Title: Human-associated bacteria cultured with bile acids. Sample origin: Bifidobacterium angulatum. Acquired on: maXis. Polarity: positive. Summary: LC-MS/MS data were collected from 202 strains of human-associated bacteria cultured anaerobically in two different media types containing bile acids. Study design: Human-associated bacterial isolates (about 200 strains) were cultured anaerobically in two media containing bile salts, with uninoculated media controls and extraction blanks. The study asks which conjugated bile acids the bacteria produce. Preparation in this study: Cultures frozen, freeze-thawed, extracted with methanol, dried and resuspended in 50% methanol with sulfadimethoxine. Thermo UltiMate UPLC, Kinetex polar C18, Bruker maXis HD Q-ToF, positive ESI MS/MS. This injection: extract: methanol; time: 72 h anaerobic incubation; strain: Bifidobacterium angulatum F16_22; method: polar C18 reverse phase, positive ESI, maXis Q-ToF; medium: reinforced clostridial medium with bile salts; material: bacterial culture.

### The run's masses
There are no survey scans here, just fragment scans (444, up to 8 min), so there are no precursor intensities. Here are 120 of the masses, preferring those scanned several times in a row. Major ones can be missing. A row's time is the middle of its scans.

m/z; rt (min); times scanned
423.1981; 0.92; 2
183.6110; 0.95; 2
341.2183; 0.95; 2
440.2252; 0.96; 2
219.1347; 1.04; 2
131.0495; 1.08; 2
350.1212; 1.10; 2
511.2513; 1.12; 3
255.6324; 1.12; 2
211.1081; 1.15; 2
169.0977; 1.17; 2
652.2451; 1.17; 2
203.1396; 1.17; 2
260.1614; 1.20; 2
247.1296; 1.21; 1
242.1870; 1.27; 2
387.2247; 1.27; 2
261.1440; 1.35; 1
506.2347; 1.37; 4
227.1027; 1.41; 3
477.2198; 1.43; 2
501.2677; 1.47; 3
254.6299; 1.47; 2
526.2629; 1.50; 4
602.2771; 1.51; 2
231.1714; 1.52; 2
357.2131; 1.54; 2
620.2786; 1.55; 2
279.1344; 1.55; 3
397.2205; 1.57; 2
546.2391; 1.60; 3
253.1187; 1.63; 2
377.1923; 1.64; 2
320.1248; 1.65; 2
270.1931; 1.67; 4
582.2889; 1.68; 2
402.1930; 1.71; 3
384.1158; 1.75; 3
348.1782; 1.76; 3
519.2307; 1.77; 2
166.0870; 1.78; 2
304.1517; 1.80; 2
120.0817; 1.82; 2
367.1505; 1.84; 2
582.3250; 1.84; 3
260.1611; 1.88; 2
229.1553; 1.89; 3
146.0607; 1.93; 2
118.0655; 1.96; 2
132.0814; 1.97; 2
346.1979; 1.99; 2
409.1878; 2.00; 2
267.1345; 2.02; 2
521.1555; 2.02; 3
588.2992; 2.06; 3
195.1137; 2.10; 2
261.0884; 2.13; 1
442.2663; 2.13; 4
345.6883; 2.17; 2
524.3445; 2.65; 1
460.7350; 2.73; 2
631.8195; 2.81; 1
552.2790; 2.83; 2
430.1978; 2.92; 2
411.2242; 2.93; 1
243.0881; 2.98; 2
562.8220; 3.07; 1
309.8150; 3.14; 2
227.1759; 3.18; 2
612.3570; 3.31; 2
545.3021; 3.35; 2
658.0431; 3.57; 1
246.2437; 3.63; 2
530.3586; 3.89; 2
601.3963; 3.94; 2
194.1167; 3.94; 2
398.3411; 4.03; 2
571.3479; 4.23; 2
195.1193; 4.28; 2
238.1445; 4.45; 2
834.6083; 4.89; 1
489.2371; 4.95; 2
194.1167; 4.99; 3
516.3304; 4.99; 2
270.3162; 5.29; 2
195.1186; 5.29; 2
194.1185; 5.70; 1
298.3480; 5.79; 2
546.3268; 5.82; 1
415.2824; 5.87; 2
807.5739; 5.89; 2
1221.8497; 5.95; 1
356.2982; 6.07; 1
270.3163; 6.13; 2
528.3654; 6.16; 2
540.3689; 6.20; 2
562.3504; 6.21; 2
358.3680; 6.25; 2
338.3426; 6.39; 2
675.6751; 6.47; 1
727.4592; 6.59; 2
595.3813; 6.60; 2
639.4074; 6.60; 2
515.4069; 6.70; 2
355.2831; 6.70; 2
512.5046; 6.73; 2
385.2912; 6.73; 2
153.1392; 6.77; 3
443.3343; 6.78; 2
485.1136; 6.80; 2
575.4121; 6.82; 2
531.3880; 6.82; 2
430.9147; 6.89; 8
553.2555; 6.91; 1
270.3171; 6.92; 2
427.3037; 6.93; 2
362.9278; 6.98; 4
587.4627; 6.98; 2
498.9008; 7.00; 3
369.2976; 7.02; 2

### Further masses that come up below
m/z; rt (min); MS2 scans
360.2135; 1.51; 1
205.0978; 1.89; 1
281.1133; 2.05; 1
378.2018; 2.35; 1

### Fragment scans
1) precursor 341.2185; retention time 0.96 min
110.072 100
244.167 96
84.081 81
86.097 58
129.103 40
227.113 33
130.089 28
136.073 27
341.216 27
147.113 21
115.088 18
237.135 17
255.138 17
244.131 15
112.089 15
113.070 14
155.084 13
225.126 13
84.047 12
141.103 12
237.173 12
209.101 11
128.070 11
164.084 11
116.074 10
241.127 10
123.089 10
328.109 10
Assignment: [M+H]+ of C16H28N4O4; probably prolylprolyllysine, NCCCCC(NC(=O)C1CCCN1C(=O)C1CCCN1)C(=O)O or a near isomer. Estimated probability 0.76.
Peaks:
  m/z 341.216 C16H29N4O4+ (precursor)
  m/z 244.131 C13H16N4O+•
  m/z 237.173 C14H23NO2+•
  m/z 237.135 C11H17N4O2+ loss of C5H12O2
  m/z 227.113 C9H15N4O3+ loss of C7H14O
  m/z 225.126 C14H15N3+•
  m/z 164.084 C10H12O2+•
  m/z 147.113 C6H15N2O2+ loss of C10H14N2O2
  m/z 141.103 C7H13N2O+
  m/z 129.103 C6H13N2O+
  m/z 128.070 C6H10NO2+
  m/z 113.070 C5H9N2O+
  m/z 110.072 C5H8N3+
  m/z 86.097 C5H12N+
  m/z 84.081 C5H10N+
Chance of each structure for C16H28N4O4 [M+H]+:
  prolylprolyllysine, NCCCCC(NC(=O)C1CCCN1C(=O)C1CCCN1)C(=O)O 0.39
  something else 0.61

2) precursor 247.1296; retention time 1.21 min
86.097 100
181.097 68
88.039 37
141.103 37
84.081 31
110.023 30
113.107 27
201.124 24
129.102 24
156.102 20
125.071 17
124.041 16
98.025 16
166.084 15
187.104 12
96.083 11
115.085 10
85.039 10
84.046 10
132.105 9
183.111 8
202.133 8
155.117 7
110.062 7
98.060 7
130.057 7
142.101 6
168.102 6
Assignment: [M+H]+ of C10H18N2O5; probably aspartylleucine, CC(C)CC(NC(=O)C(N)CC(=O)O)C(=O)O or a near isomer. Estimated probability 0.78. Likely class: Carboxylic acids and derivatives.
Peaks:
  m/z 201.124 C9H17N2O3+ loss of CH2O2
  m/z 181.097 C9H13N2O2+
  m/z 168.102 C9H14NO2+ loss of CH5NO3
  m/z 156.102 C8H14NO2+ loss of C2H5NO3
  m/z 155.117 C8H15N2O+ loss of C2H4O4
  m/z 141.103 C7H13N2O+ loss of C3H6O4
  m/z 129.102 C6H13N2O+ loss of C4H6O4
  m/z 125.071 C6H9N2O+ loss of C4H10O4
  m/z 113.107 C6H13N2+ loss of C4H6O5
  m/z 110.023 C5H4NO2+
  m/z 98.060 C5H8NO+ loss of C5H11NO4
  m/z 88.039 C3H6NO2+ loss of C7H13NO3
  m/z 86.097 C5H12N+ loss of C5H7NO5
  m/z 85.039 C3H5N2O+ loss of C7H14O4
  m/z 84.081 C5H10N+ loss of C5H9NO5
Chance of each structure for C10H18N2O5 [M+H]+:
  aspartylleucine, CC(C)CC(NC(=O)C(N)CC(=O)O)C(=O)O 0.36
  Asp-Ile, CCC(C)C(NC(=O)C(N)CC(=O)O)C(=O)O 0.04
  something else 0.60

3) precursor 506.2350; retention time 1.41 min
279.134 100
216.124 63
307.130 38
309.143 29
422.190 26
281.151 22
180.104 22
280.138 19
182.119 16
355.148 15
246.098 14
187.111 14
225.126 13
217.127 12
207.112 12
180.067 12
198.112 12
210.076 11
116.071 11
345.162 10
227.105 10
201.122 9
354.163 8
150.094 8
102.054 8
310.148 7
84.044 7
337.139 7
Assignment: C21H36N3O11+; most likely C21H35N3O11 as [M+H]+. No structure assigned. Estimated probability 0.74.
Peaks:
  m/z 422.190 C20H28N3O7+
  m/z 355.148 C16H23N2O7+ loss of C5H13NO4
  m/z 309.143 C15H21N2O5+ loss of C6H15NO6
  m/z 281.151 C14H21N2O4+
  m/z 279.134 C14H19N2O4+
  m/z 246.098 C10H16NO6+
  m/z 225.126 C16H17O+
  m/z 216.124 C10H18NO4+
  m/z 210.076 C10H12NO4+
  m/z 207.112 C11H15N2O2+
  m/z 201.122 C9H17N2O3+
  m/z 198.112 C10H16NO3+
  m/z 187.111 C13H15O+
  m/z 116.071 C5H10NO2+
  m/z 102.054 C4H8NO2+
  m/z 84.044 C4H6NO+
Chance of each structure for C21H35N3O11 [M+H]+:
  CC(C)C(NCC(=O)C(O)C(O)C(O)CO)C(=O)NC(CCC(=O)O)C(=O)N1CCCC1C(=O)O (in silico) 0.13
  something else 0.87

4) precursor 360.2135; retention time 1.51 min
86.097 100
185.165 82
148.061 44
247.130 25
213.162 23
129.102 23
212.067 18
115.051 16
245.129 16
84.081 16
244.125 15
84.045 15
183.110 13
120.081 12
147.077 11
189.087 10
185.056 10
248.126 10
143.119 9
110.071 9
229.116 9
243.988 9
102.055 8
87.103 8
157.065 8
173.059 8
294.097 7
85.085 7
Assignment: [M+H]+ of C16H29N3O6; a weak lead is Leu-Val-Glu, CC(C)CC(N)C(=O)NC(C(=O)NC(CCC(=O)O)C(=O)O)C(C)C or something close to it. Estimated probability 0.52.
Peaks:
  m/z 247.130 C10H19N2O5+ loss of C6H11NO
  m/z 245.129 C14H17N2O2+
  m/z 212.067 C10H12O5+•
  m/z 189.087 C7H13N2O4+ loss of C9H17NO2
  m/z 185.165 C10H21N2O+ loss of C6H9NO5
  m/z 185.056 C7H9N2O4+ loss of C9H21NO2
  m/z 173.059 C11H9O2+
  m/z 157.065 C11H9O+
  m/z 148.061 C5H10NO4+
  m/z 147.077 C5H11N2O3+
  m/z 143.119 C7H15N2O+
  m/z 129.102 C6H13N2O+
  m/z 120.081 C8H10N+
  m/z 115.051 C4H7N2O2+
  m/z 110.071 C5H8N3+
  m/z 102.055 C4H8NO2+
  m/z 86.097 C5H12N+
  m/z 84.081 C5H10N+
Chance of each structure for C16H29N3O6 [M+H]+:
  Leu-Val-Glu, CC(C)CC(N)C(=O)NC(C(=O)NC(CCC(=O)O)C(=O)O)C(C)C 0.28
  Ile-Val-Glu, CCC(C)C(N)C(=O)NC(C(=O)NC(CCC(=O)O)C(=O)O)C(C)C 0.13
  something else 0.59

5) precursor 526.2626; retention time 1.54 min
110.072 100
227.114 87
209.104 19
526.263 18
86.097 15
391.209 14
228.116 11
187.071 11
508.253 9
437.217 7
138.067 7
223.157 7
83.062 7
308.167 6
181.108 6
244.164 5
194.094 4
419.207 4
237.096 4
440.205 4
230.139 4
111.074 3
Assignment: C22H36N7O8+; most likely C22H35N7O8 as [M+H]+. No structure assigned. Estimated probability 0.96. Likely class: Polypeptides.
Peaks:
  m/z 526.263 C22H36N7O8+ (precursor)
  m/z 508.253 C22H34N7O7+ loss of H2O
  m/z 308.167 C9H22N7O5+
  m/z 227.114 C9H15N4O3+
  m/z 209.104 C9H13N4O2+
  m/z 187.071 C7H11N2O4+
  m/z 181.108 C8H13N4O+
  m/z 138.067 C6H8N3O+
  m/z 110.072 C5H8N3+
  m/z 86.097 C5H12N+
Chance of each structure for C22H35N7O8 [M+H]+:
  CCC(C)C(NC(=O)CNC(=O)C(N)CCC(=O)O)C(=O)NC(Cc1cnc[nH]1)C(=O)NC(C)C(=O)O (in silico) 0.14
  CC(C)CC(NC(=O)CNC(=O)C(N)CCC(=O)O)C(=O)NC(Cc1cnc[nH]1)C(=O)NC(C)C(=O)O 0.08
  something else 0.78

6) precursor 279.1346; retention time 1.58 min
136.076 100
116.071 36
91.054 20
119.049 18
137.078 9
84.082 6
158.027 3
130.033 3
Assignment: [M+H]+ of C14H18N2O4. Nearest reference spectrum tyrosyl-proline, C(c1ccc(O)cc1)C(N)C(=O)N1CCCC1C(=O)O; the fit is partial, so an isomer is as likely. Belongs to Carboxylic acids and derivatives.
Peaks:
  m/z 136.076 C8H10NO+ loss of C6H9NO3
  m/z 119.049 C8H7O+ loss of C6H12N2O3
  m/z 116.071 C5H10NO2+ loss of C9H9NO2
  m/z 91.054 C7H7+ loss of C7H12N2O4
  m/z 84.082 C5H10N+ loss of C9H9NO4

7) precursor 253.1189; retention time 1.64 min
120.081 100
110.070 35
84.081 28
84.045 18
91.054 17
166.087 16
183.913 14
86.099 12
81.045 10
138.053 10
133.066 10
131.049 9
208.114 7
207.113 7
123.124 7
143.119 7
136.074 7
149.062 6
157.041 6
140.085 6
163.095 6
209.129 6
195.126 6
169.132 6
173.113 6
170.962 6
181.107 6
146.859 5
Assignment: [M+H]+ of C12H16N2O4; a weak lead is Ser-phe, NC(CO)C(=O)NC(Cc1ccccc1)C(=O)O or something close to it. Estimated probability 0.56. Likely class: Carboxylic acids and derivatives.
Peaks:
  m/z 209.129 C11H17N2O2+ loss of CO2
  m/z 207.113 C11H15N2O2+ loss of CH2O2
  m/z 166.087 C9H12NO2+ loss of C3H5NO2
  m/z 131.049 C9H7O+ loss of C3H10N2O3
  m/z 120.081 C8H10N+ loss of C4H7NO4
  m/z 91.054 C7H7+ loss of C5H10N2O4
  m/z 84.081 C5H10N+ loss of C7H7NO4
  m/z 84.045 C4H6NO+ loss of C8H11NO3
  m/z 81.045 C4H5N2+ loss of C8H12O4
Chance of each structure for C12H16N2O4 [M+H]+:
  Ser-phe, NC(CO)C(=O)NC(Cc1ccccc1)C(=O)O 0.14
  H-Phe-Ser-OH, NC(Cc1ccccc1)C(=O)NC(CO)C(=O)O 0.05
  something else 0.81

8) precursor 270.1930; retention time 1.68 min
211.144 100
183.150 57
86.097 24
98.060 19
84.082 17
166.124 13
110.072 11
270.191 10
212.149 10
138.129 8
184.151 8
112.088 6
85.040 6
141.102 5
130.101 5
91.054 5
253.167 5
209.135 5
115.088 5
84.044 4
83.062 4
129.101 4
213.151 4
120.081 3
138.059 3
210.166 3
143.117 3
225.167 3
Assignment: C12H24N5O2+; most likely C12H23N5O2 as [M+H]+. No structure assigned. Estimated probability 0.96. Likely class: Carboxylic acids and derivatives.
Peaks:
  m/z 270.191 C12H24N5O2+ (precursor)
  m/z 253.167 C12H21N4O2+ loss of NH3
  m/z 211.144 C11H19N2O2+ loss of CH5N3
  m/z 141.102 C7H13N2O+ loss of C5H11N3O
  m/z 110.072 C5H8N3+ loss of C7H16N2O2
  m/z 98.060 C5H8NO+ loss of C7H16N4O
  m/z 91.054 C7H7+ loss of C5H17N5O2
  m/z 86.097 C5H12N+ loss of C7H12N4O2
  m/z 85.040 C3H5N2O+ loss of C9H19N3O
  m/z 84.082 C5H10N+ loss of C7H14N4O2
  m/z 84.044 C4H6NO+ loss of C8H18N4O
Chance of each structure for C12H23N5O2 [M+H]+:
  cyclo(L-Leu-Arg), CC(C)CC1NC(=O)C(CCCNC(=N)N)NC1=O 0.49
  CCC(C)C1NC(=O)C(CCCNC(=N)N)NC1=O (in silico) 0.08
  something else 0.43

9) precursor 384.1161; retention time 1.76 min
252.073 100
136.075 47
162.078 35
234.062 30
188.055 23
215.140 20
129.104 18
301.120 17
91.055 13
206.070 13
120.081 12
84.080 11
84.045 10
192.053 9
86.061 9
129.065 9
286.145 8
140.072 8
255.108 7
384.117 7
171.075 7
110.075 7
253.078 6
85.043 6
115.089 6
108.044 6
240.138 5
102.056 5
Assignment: [M+H]+ of C14H17N5O8, probably S-N6-succinyladenosine, O=C(O)CC(Nc1ncnc2c1ncn2C1OC(CO)C(O)C1O)C(=O)O. Estimated probability 0.79. Likely class: Purine nucleosides.
Peaks:
  m/z 384.117 C14H18N5O8+ (precursor)
  m/z 255.108 C10H15N4O4+ loss of C4H3NO4
  m/z 252.073 C9H10N5O4+ (*n1cnc2c(NC(CC(=O)O)C(=O)O)ncnc21)
  m/z 234.062 C9H8N5O3+ loss of C5H10O5
  m/z 188.055 C7H10NO5+ loss of C7H8N4O3
  m/z 162.078 C7H8N5+
  m/z 136.075 C8H10NO+
  m/z 129.065 C5H9N2O2+
  m/z 120.081 C8H10N+
  m/z 108.044 C6H6NO+
  m/z 84.080 C5H10N+
  m/z 84.045 C4H6NO+
Chance of each structure for C14H17N5O8 [M+H]+:
  S-N6-succinyladenosine, O=C(O)CC(Nc1ncnc2c1ncn2C1OC(CO)C(O)C1O)C(=O)O 0.79
  something else 0.21

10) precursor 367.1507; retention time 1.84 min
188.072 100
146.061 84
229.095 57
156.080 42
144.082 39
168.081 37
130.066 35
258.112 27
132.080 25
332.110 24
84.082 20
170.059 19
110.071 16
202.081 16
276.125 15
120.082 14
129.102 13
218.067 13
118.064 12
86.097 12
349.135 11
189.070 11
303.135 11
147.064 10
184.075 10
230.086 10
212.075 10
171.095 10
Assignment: Tentatively 1-beta-D-Glucopyranosyl-L-tryptophan, NC(Cc1cn(C2OC(CO)C(O)C(O)C2O)c2ccccc12)C(=O)O (C17H22N2O7, [M+H]+). Estimated probability 0.69. Likely class: Nucleoside and nucleotide analogues.
Peaks:
  m/z 303.135 C16H19N2O4+ loss of CH2O2 + H2O
  m/z 258.112 C15H16NO3+ loss of C2H7NO4
  m/z 229.095 C10H15NO5+•
  m/z 218.067 C8H12NO6+ loss of C9H11NO
  m/z 189.070 C15H9+
  m/z 184.075 C12H10NO+ loss of C5H13NO6
  m/z 170.059 C11H8NO+ loss of C6H15NO6
  m/z 168.081 C12H10N+ loss of C5H13NO7
  m/z 156.080 C11H10N+
  m/z 146.061 C9H8NO+
  m/z 144.082 C10H10N+
  m/z 132.080 C9H10N+
  m/z 130.066 C9H8N+
  m/z 129.102 C6H13N2O+
  m/z 86.097 C5H12N+
Chance of each structure for C17H22N2O7 [M+H]+:
  1-beta-D-Glucopyranosyl-L-tryptophan, NC(Cc1cn(C2OC(CO)C(O)C(O)C2O)c2ccccc12)C(=O)O 0.69
  Tryptophan 2-C-mannoside, NC(Cc1c(C2OC(CO)C(O)C(O)C2O)[nH]c2ccccc12)C(=O)O 0.09
  something else 0.22

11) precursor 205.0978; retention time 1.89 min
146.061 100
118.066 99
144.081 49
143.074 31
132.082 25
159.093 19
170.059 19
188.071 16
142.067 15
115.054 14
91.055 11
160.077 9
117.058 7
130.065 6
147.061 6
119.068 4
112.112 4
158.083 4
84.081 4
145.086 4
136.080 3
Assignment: Neutral formula C11H12N2O2 ([M+H]+); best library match Tryptophan, SMILES NC(Cc1c[nH]c2ccccc12)C(=O)O. Compound class: Organoheterocyclic compounds > Indoles and derivatives.
Peaks:
  m/z 188.071 C11H10NO2+ loss of NH3
  m/z 170.059 C11H8NO+ loss of H2O + NH3
  m/z 146.061 C9H8NO+ loss of C2H5NO
  m/z 144.081 C10H10N+ loss of CH3NO2
  m/z 143.074 C10H9N+•
  m/z 130.065 C9H8N+ indolylmethyl (quinolinium)
  m/z 118.066 C8H8N+ (*c1c[nH]c2ccccc12)
  m/z 115.054 C9H7+ loss of C2H6N2O2
  m/z 91.055 C7H7+ loss of C4H6N2O2

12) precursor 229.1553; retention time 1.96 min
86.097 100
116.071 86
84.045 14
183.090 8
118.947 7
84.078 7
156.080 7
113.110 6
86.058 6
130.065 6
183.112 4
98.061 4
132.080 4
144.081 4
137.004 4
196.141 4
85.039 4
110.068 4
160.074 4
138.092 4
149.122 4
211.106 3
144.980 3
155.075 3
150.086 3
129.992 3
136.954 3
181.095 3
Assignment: C11H21N2O3+; most likely C11H20N2O3 as [M+H]+. No structure assigned. Estimated probability 0.82. Likely class: Carboxylic acids and derivatives.
Peaks:
  m/z 183.112 C9H15N2O2+ loss of C2H6O
  m/z 132.080 C9H10N+
  m/z 130.065 C9H8N+
  m/z 116.071 C5H10NO2+ loss of C6H11NO
  m/z 98.061 C5H8NO+ loss of C6H13NO2
  m/z 86.097 C5H12N+ loss of C6H9NO3
  m/z 84.045 C4H6NO+ loss of C7H15NO2
Chance of each structure for C11H20N2O3 [M+H]+:
  H-Ile-Pro-OH, CCC(C)C(N)C(=O)N1CCCC1C(=O)O 0.05
  Leucylproline, CC(C)CC(N)C(=O)N1CCCC1C(=O)O 0.05
  something else 0.90

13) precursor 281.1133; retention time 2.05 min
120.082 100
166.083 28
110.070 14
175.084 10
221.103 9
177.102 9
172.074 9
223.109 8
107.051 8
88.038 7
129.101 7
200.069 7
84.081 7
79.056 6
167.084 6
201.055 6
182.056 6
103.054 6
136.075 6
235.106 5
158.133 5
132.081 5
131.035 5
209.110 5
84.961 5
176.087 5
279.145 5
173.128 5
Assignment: [M+H]+ of C13H16N2O5; a weak lead is Asp-Phe, NC(CC(=O)O)C(=O)NC(Cc1ccccc1)C(=O)O or something close to it. Estimated probability 0.56. Likely class: Carboxylic acids and derivatives.
Peaks:
  m/z 223.109 C11H15N2O3+ loss of C2H2O2
  m/z 201.055 C12H9O3+
  m/z 200.069 C12H10NO2+
  m/z 177.102 C10H13N2O+ loss of C3H4O4
  m/z 136.075 C8H10NO+ loss of C5H7NO4
  m/z 132.081 C9H10N+ loss of C4H7NO5
  m/z 120.082 C8H10N+ loss of C5H7NO5
  m/z 103.054 C8H7+ loss of C5H10N2O5
  m/z 84.081 C5H10N+ loss of C8H7NO5

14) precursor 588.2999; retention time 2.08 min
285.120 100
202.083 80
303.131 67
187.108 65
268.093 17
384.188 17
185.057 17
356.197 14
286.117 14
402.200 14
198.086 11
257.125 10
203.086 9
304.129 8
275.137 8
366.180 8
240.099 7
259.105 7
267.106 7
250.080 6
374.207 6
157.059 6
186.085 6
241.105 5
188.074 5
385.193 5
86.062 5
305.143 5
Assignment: C24H42N7O10+; most likely C24H41N7O10 as [M+H]+. No structure assigned. Estimated probability 0.94. Likely class: Carboxylic acids and derivatives.
Peaks:
  m/z 374.207 C20H28N3O4+
  m/z 366.180 C21H24N3O3+
  m/z 305.143 C6H21N6O8+
  m/z 303.131 C11H19N4O6+
  m/z 285.120 C11H17N4O5+
  m/z 257.125 C10H17N4O4+
  m/z 241.105 C8H13N6O3+
  m/z 198.086 C6H10N6O2+•
  m/z 187.108 C8H15N2O3+
  m/z 185.057 C8H5N6+

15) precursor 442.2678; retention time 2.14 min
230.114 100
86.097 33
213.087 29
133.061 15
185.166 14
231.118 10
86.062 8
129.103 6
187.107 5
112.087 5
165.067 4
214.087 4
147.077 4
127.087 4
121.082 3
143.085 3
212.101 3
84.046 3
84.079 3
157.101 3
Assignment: C20H36N5O6+; most likely C20H35N5O6 as [M+H]+. No structure assigned. Estimated probability 0.95.
Peaks:
  m/z 230.114 C9H16N3O4+
  m/z 214.087 C13H12NO2+
  m/z 213.087 C9H13N2O4+
  m/z 187.107 C8H15N2O3+
  m/z 147.077 C5H11N2O3+
  m/z 133.061 C4H9N2O3+
  m/z 129.103 C6H13N2O+
  m/z 112.087 C5H10N3+
  m/z 86.097 C5H12N+
Chance of each structure for C20H35N5O6 [M+H]+:
  CC(C)CC(N)C(=O)NC(C(=O)N1CCCC1C(=O)NC(CC(N)=O)C(=O)O)C(C)C (in silico) 0.09
  CCC(C)C(N)C(=O)NC(C(=O)N1CCCC1C(=O)NC(CC(N)=O)C(=O)O)C(C)C (in silico) 0.06
  something else 0.85

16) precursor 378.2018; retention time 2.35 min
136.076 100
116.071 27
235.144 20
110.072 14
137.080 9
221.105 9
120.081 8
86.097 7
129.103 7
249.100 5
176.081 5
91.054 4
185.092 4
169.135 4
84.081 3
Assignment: [M+H]+ of C19H27N3O5; probably Tyr-Val-Pro, CC(C)C(NC(=O)C(N)Cc1ccc(O)cc1)C(=O)N1CCCC1C(=O)O or a near isomer. Estimated probability 0.75. Likely class: Carboxylic acids and derivatives.
Peaks:
  m/z 235.144 C13H19N2O2+ loss of C6H9NO3
  m/z 176.081 C9H10N3O+
  m/z 136.076 C8H10NO+
  m/z 129.103 C6H13N2O+
  m/z 120.081 C8H10N+
  m/z 116.071 C5H10NO2+
  m/z 110.072 C5H8N3+
  m/z 86.097 C5H12N+

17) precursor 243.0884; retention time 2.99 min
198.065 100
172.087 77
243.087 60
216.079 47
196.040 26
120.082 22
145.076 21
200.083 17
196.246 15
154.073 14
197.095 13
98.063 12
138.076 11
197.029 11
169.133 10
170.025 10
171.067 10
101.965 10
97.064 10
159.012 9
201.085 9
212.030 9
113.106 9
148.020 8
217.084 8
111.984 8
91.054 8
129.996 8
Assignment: Tentatively lumichrome, Cc1cc2nc3[nH]c(=O)[nH]c(=O)c3nc2cc1C (C12H10N4O2, [M+H]+). Estimated probability 0.56. Likely class: Pteridines and derivatives.
Peaks:
  m/z 243.087 C12H11N4O2+ (precursor)
  m/z 198.065 C11H8N3O+ loss of CH3NO
  m/z 172.087 C10H10N3+ loss of C2HNO2
  m/z 145.076 C9H9N2+ loss of C3H2N2O2
  m/z 91.054 C7H7+ loss of C5H4N4O2
Chance of each structure for C12H10N4O2 [M+H]+:
  lumichrome, Cc1cc2nc3[nH]c(=O)[nH]c(=O)c3nc2cc1C 0.56
  something else 0.44

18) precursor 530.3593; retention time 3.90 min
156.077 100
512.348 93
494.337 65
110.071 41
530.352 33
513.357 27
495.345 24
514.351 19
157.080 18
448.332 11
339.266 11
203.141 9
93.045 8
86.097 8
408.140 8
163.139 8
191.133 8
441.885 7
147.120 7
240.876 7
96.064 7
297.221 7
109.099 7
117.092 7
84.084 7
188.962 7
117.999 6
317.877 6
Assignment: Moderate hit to His-DCA, CC(CCC(=O)NC(Cc1c[nH]cn1)C(=O)O)C1CCC2C3CCC4CC(O)CCC4(C)C3CC(O)C12C; C30H47N3O5 as [M+H]+. The formula is firmer than the structure. Alternative with the same formula: His-CDCA (CC(CCC(=O)NC(Cc1c[nH]cn1)C(=O)O)C1CCC2C3C(O)CC4CC(O)CCC4(C)C3CCC12C).
Peaks:
  m/z 513.357 C30H47N3O4+•
  m/z 512.348 C30H46N3O4+ loss of H2O
  m/z 495.345 C30H45N3O3+•
  m/z 494.337 C30H44N3O3+ loss of 2 H2O
  m/z 448.332 C29H42N3O+
  m/z 339.266 C19H35N2O3+ loss of C11H13NO2
  m/z 297.221 C21H29O+
  m/z 156.077 C6H10N3O2+
  m/z 110.071 C5H8N3+
  m/z 93.045 C5H5N2+

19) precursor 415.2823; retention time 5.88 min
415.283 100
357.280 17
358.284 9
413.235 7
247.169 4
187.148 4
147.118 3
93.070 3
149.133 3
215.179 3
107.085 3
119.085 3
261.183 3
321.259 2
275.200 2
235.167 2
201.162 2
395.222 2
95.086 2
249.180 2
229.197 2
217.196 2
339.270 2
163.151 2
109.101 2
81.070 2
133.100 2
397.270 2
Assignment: ChenoDeoxyCholic acid, CC(CCC(=O)O)C1CCC2C3C(O)CC4CC(O)CCC4(C)C3CCC12C or a close isomer (C24H40O4, [M+Na]+). Estimated probability 0.92. Likely class: Steroids and steroid derivatives.
Peaks:
  m/z 415.283 C24H40NaO4+ (precursor)
  m/z 397.270 C24H38NaO3+ loss of H2O
  m/z 357.280 C24H37O2+
  m/z 339.270 C24H35O+
  m/z 321.259 C24H33+
  m/z 275.200 C18H27O2+ loss of C6H13NaO2
  m/z 261.183 C15H26NaO2+ loss of C9H14O2
  m/z 247.169 C16H23O2+ loss of C8H17NaO2
  m/z 235.167 C13H24NaO2+ loss of C11H16O2
  m/z 217.196 C16H25+ loss of C8H15NaO4
  m/z 215.179 C16H23+
  m/z 187.148 C14H19+
  m/z 133.100 C10H13+
  m/z 119.085 C9H11+
  m/z 109.101 C8H13+
  m/z 107.085 C8H11+
  m/z 95.086 C7H11+
  m/z 93.070 C7H9+
  m/z 81.070 C6H9+

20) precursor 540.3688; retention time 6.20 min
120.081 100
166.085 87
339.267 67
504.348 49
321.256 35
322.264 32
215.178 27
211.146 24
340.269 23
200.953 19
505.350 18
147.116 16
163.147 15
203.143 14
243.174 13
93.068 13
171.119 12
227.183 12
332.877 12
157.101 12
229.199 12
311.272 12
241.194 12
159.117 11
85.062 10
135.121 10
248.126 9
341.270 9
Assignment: Tentatively Phe-DCA, CC(CCC(=O)NC(Cc1ccccc1)C(=O)O)C1CCC2C3CCC4CC(O)CCC4(C)C3CC(O)C12C (C33H49NO5, [M+H]+). Estimated probability 0.67. Likely class: Steroids and steroid derivatives.
Peaks:
  m/z 504.348 C33H46NO3+ loss of 2 H2O
  m/z 339.267 C24H35O+
  m/z 322.264 C24H34+•
  m/z 321.256 C24H33+
  m/z 311.272 C23H35+
  m/z 243.174 C17H23O+
  m/z 241.194 C18H25+
  m/z 215.178 C16H23+
  m/z 203.143 C14H19O+
  m/z 163.147 C12H19+
  m/z 159.117 C12H15+
  m/z 157.101 C12H13+
  m/z 120.081 C8H10N+
Chance of each structure for C33H49NO5 [M+H]+:
  Phe-DCA, CC(CCC(=O)NC(Cc1ccccc1)C(=O)O)C1CCC2C3CCC4CC(O)CCC4(C)C3CC(O)C12C 0.67
  Phenylalanine conjugated chenodeoxycholic acid, CC(CCC(=O)NC(Cc1ccccc1)C(=O)O)C1CCC2C3C(O)CC4CC(O)CCC4(C)C3CCC12C 0.04
  something else 0.29

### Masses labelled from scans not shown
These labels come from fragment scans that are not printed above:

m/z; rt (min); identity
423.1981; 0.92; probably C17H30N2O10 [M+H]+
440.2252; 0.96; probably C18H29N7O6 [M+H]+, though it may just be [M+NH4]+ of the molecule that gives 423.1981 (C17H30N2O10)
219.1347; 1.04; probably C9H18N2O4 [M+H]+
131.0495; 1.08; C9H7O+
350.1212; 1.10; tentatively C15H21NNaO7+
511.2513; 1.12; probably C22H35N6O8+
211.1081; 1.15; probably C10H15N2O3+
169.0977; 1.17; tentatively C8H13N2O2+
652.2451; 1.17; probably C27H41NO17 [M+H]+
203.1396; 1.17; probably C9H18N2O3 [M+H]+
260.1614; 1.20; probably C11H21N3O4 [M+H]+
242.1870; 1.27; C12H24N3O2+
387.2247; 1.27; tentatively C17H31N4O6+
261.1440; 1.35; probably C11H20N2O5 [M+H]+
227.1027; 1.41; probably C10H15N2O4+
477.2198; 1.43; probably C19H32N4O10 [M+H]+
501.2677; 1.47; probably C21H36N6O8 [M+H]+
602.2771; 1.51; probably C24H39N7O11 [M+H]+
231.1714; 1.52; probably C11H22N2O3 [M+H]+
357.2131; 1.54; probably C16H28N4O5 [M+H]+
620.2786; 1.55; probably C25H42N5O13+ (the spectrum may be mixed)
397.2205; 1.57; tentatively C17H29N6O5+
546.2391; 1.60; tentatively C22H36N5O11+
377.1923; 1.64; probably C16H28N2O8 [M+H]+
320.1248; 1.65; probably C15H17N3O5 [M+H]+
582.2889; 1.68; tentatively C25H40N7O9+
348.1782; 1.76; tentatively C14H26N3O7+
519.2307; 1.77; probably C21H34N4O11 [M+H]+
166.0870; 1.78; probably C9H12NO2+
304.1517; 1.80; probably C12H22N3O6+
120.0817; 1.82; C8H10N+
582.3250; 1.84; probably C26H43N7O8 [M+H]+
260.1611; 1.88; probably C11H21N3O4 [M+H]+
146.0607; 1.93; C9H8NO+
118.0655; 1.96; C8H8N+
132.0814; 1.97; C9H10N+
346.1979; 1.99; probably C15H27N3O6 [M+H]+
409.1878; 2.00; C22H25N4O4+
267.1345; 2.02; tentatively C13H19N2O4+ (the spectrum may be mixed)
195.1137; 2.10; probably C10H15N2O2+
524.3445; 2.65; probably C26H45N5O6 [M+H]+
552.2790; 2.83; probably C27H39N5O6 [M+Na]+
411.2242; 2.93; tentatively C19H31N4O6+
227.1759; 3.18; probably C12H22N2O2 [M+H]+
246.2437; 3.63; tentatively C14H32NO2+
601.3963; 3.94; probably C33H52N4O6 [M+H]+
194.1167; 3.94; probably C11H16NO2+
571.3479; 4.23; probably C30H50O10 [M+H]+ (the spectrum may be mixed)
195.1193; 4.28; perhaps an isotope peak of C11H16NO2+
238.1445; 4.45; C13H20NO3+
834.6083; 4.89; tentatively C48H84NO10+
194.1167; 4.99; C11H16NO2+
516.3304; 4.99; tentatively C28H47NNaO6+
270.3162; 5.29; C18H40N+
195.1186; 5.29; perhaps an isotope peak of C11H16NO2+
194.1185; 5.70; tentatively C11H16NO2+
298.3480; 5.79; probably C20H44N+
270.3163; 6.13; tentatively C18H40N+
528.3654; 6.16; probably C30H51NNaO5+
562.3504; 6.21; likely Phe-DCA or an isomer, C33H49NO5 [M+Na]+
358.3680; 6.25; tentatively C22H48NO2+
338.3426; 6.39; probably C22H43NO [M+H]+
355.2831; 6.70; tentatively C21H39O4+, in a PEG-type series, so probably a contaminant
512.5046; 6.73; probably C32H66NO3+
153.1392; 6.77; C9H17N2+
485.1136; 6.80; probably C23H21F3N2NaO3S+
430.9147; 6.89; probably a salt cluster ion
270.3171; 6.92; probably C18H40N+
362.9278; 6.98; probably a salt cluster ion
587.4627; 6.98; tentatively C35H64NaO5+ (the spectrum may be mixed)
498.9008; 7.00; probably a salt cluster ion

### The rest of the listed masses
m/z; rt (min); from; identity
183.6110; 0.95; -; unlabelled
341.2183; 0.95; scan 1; likely prolylprolyllysine or an isomer, C16H28N4O4 [M+H]+
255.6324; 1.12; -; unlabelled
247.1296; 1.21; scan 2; likely aspartylleucine or an isomer, C10H18N2O5 [M+H]+
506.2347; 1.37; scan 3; probably C21H35N3O11 [M+H]+
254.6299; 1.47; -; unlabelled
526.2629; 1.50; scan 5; probably C22H35N7O8 [M+H]+
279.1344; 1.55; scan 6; tentatively tyrosyl-proline or an isomer, C14H18N2O4 [M+H]+
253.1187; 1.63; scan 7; tentatively Ser-phe or an isomer, C12H16N2O4 [M+H]+
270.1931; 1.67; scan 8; probably C12H23N5O2 [M+H]+
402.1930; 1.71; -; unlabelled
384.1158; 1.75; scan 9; likely S-N6-succinyladenosine, C14H17N5O8 [M+H]+
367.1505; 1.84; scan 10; tentatively 1-beta-D-Glucopyranosyl-L-tryptophan, C17H22N2O7 [M+H]+
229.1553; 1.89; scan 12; probably C11H20N2O3 [M+H]+
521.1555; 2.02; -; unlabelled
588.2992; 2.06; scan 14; probably C24H41N7O10 [M+H]+
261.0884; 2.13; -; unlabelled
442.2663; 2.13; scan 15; probably C20H35N5O6 [M+H]+
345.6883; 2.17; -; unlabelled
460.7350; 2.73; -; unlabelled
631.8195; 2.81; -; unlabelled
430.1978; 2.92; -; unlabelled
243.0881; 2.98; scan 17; tentatively lumichrome, C12H10N4O2 [M+H]+
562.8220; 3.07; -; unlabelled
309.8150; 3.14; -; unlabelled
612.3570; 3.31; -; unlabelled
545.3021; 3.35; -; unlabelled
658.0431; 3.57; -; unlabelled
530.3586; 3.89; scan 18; tentatively His-DCA or an isomer, C30H47N3O5 [M+H]+
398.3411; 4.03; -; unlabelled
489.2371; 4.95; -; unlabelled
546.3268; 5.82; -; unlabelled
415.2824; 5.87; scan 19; ChenoDeoxyCholic acid or an isomer, C24H40O4 [M+Na]+
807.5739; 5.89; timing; probably [2M+Na]+ of the molecule that gives 415.2824 (ChenoDeoxyCholic acid or an isomer)
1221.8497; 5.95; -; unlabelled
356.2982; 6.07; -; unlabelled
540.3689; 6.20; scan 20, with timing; probably [M+H]+ of the molecule that gives 562.3504 (likely Phe-DCA or an isomer)
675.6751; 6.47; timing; probably [2M+H]+ of the molecule that gives 338.3426 (C22H43NO)
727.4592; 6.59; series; likely an ethoxylated polymer, in a series 44.026 Da apart in neutral mass
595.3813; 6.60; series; likely an ethoxylated polymer, in a series 44.026 Da apart in neutral mass
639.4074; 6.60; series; likely an ethoxylated polymer, in a series 44.026 Da apart in neutral mass
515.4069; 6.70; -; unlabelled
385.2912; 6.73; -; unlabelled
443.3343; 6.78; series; likely an ethoxylated polymer, in a series 44.026 Da apart in neutral mass
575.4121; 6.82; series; likely an ethoxylated polymer, in a series 44.026 Da apart in neutral mass
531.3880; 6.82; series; likely an ethoxylated polymer, in a series 44.026 Da apart in neutral mass
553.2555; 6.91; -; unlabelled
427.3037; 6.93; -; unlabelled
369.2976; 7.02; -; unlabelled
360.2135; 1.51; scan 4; tentatively Leu-Val-Glu or an isomer, C16H29N3O6 [M+H]+
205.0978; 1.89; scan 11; putatively Tryptophan, C11H12N2O2 [M+H]+
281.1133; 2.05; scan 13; tentatively Asp-Phe or an isomer, C13H16N2O5 [M+H]+
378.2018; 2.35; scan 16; likely Tyr-Val-Pro or an isomer, C19H27N3O5 [M+H]+

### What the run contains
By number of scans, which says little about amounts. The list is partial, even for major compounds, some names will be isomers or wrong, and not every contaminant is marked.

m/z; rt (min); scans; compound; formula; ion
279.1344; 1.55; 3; tentatively tyrosyl-proline or an isomer; C14H18N2O4; [M+H]+
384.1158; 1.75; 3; likely S-N6-succinyladenosine; C14H17N5O8; [M+H]+
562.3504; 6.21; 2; likely Phe-DCA or an isomer; C33H49NO5; [M+Na]+
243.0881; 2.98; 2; tentatively lumichrome; C12H10N4O2; [M+H]+
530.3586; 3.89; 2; tentatively His-DCA or an isomer; C30H47N3O5; [M+H]+
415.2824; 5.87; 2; ChenoDeoxyCholic acid or an isomer; C24H40O4; [M+Na]+
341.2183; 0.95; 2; likely prolylprolyllysine or an isomer; C16H28N4O4; [M+H]+
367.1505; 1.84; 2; tentatively 1-beta-D-Glucopyranosyl-L-tryptophan; C17H22N2O7; [M+H]+
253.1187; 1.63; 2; tentatively Ser-phe or an isomer; C12H16N2O4; [M+H]+
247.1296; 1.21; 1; likely aspartylleucine or an isomer; C10H18N2O5; [M+H]+
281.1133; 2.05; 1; tentatively Asp-Phe or an isomer; C13H16N2O5; [M+H]+
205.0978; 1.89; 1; putatively Tryptophan; C11H12N2O2; [M+H]+
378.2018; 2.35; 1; likely Tyr-Val-Pro or an isomer; C19H27N3O5; [M+H]+
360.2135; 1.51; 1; tentatively Leu-Val-Glu or an isomer; C16H29N3O6; [M+H]+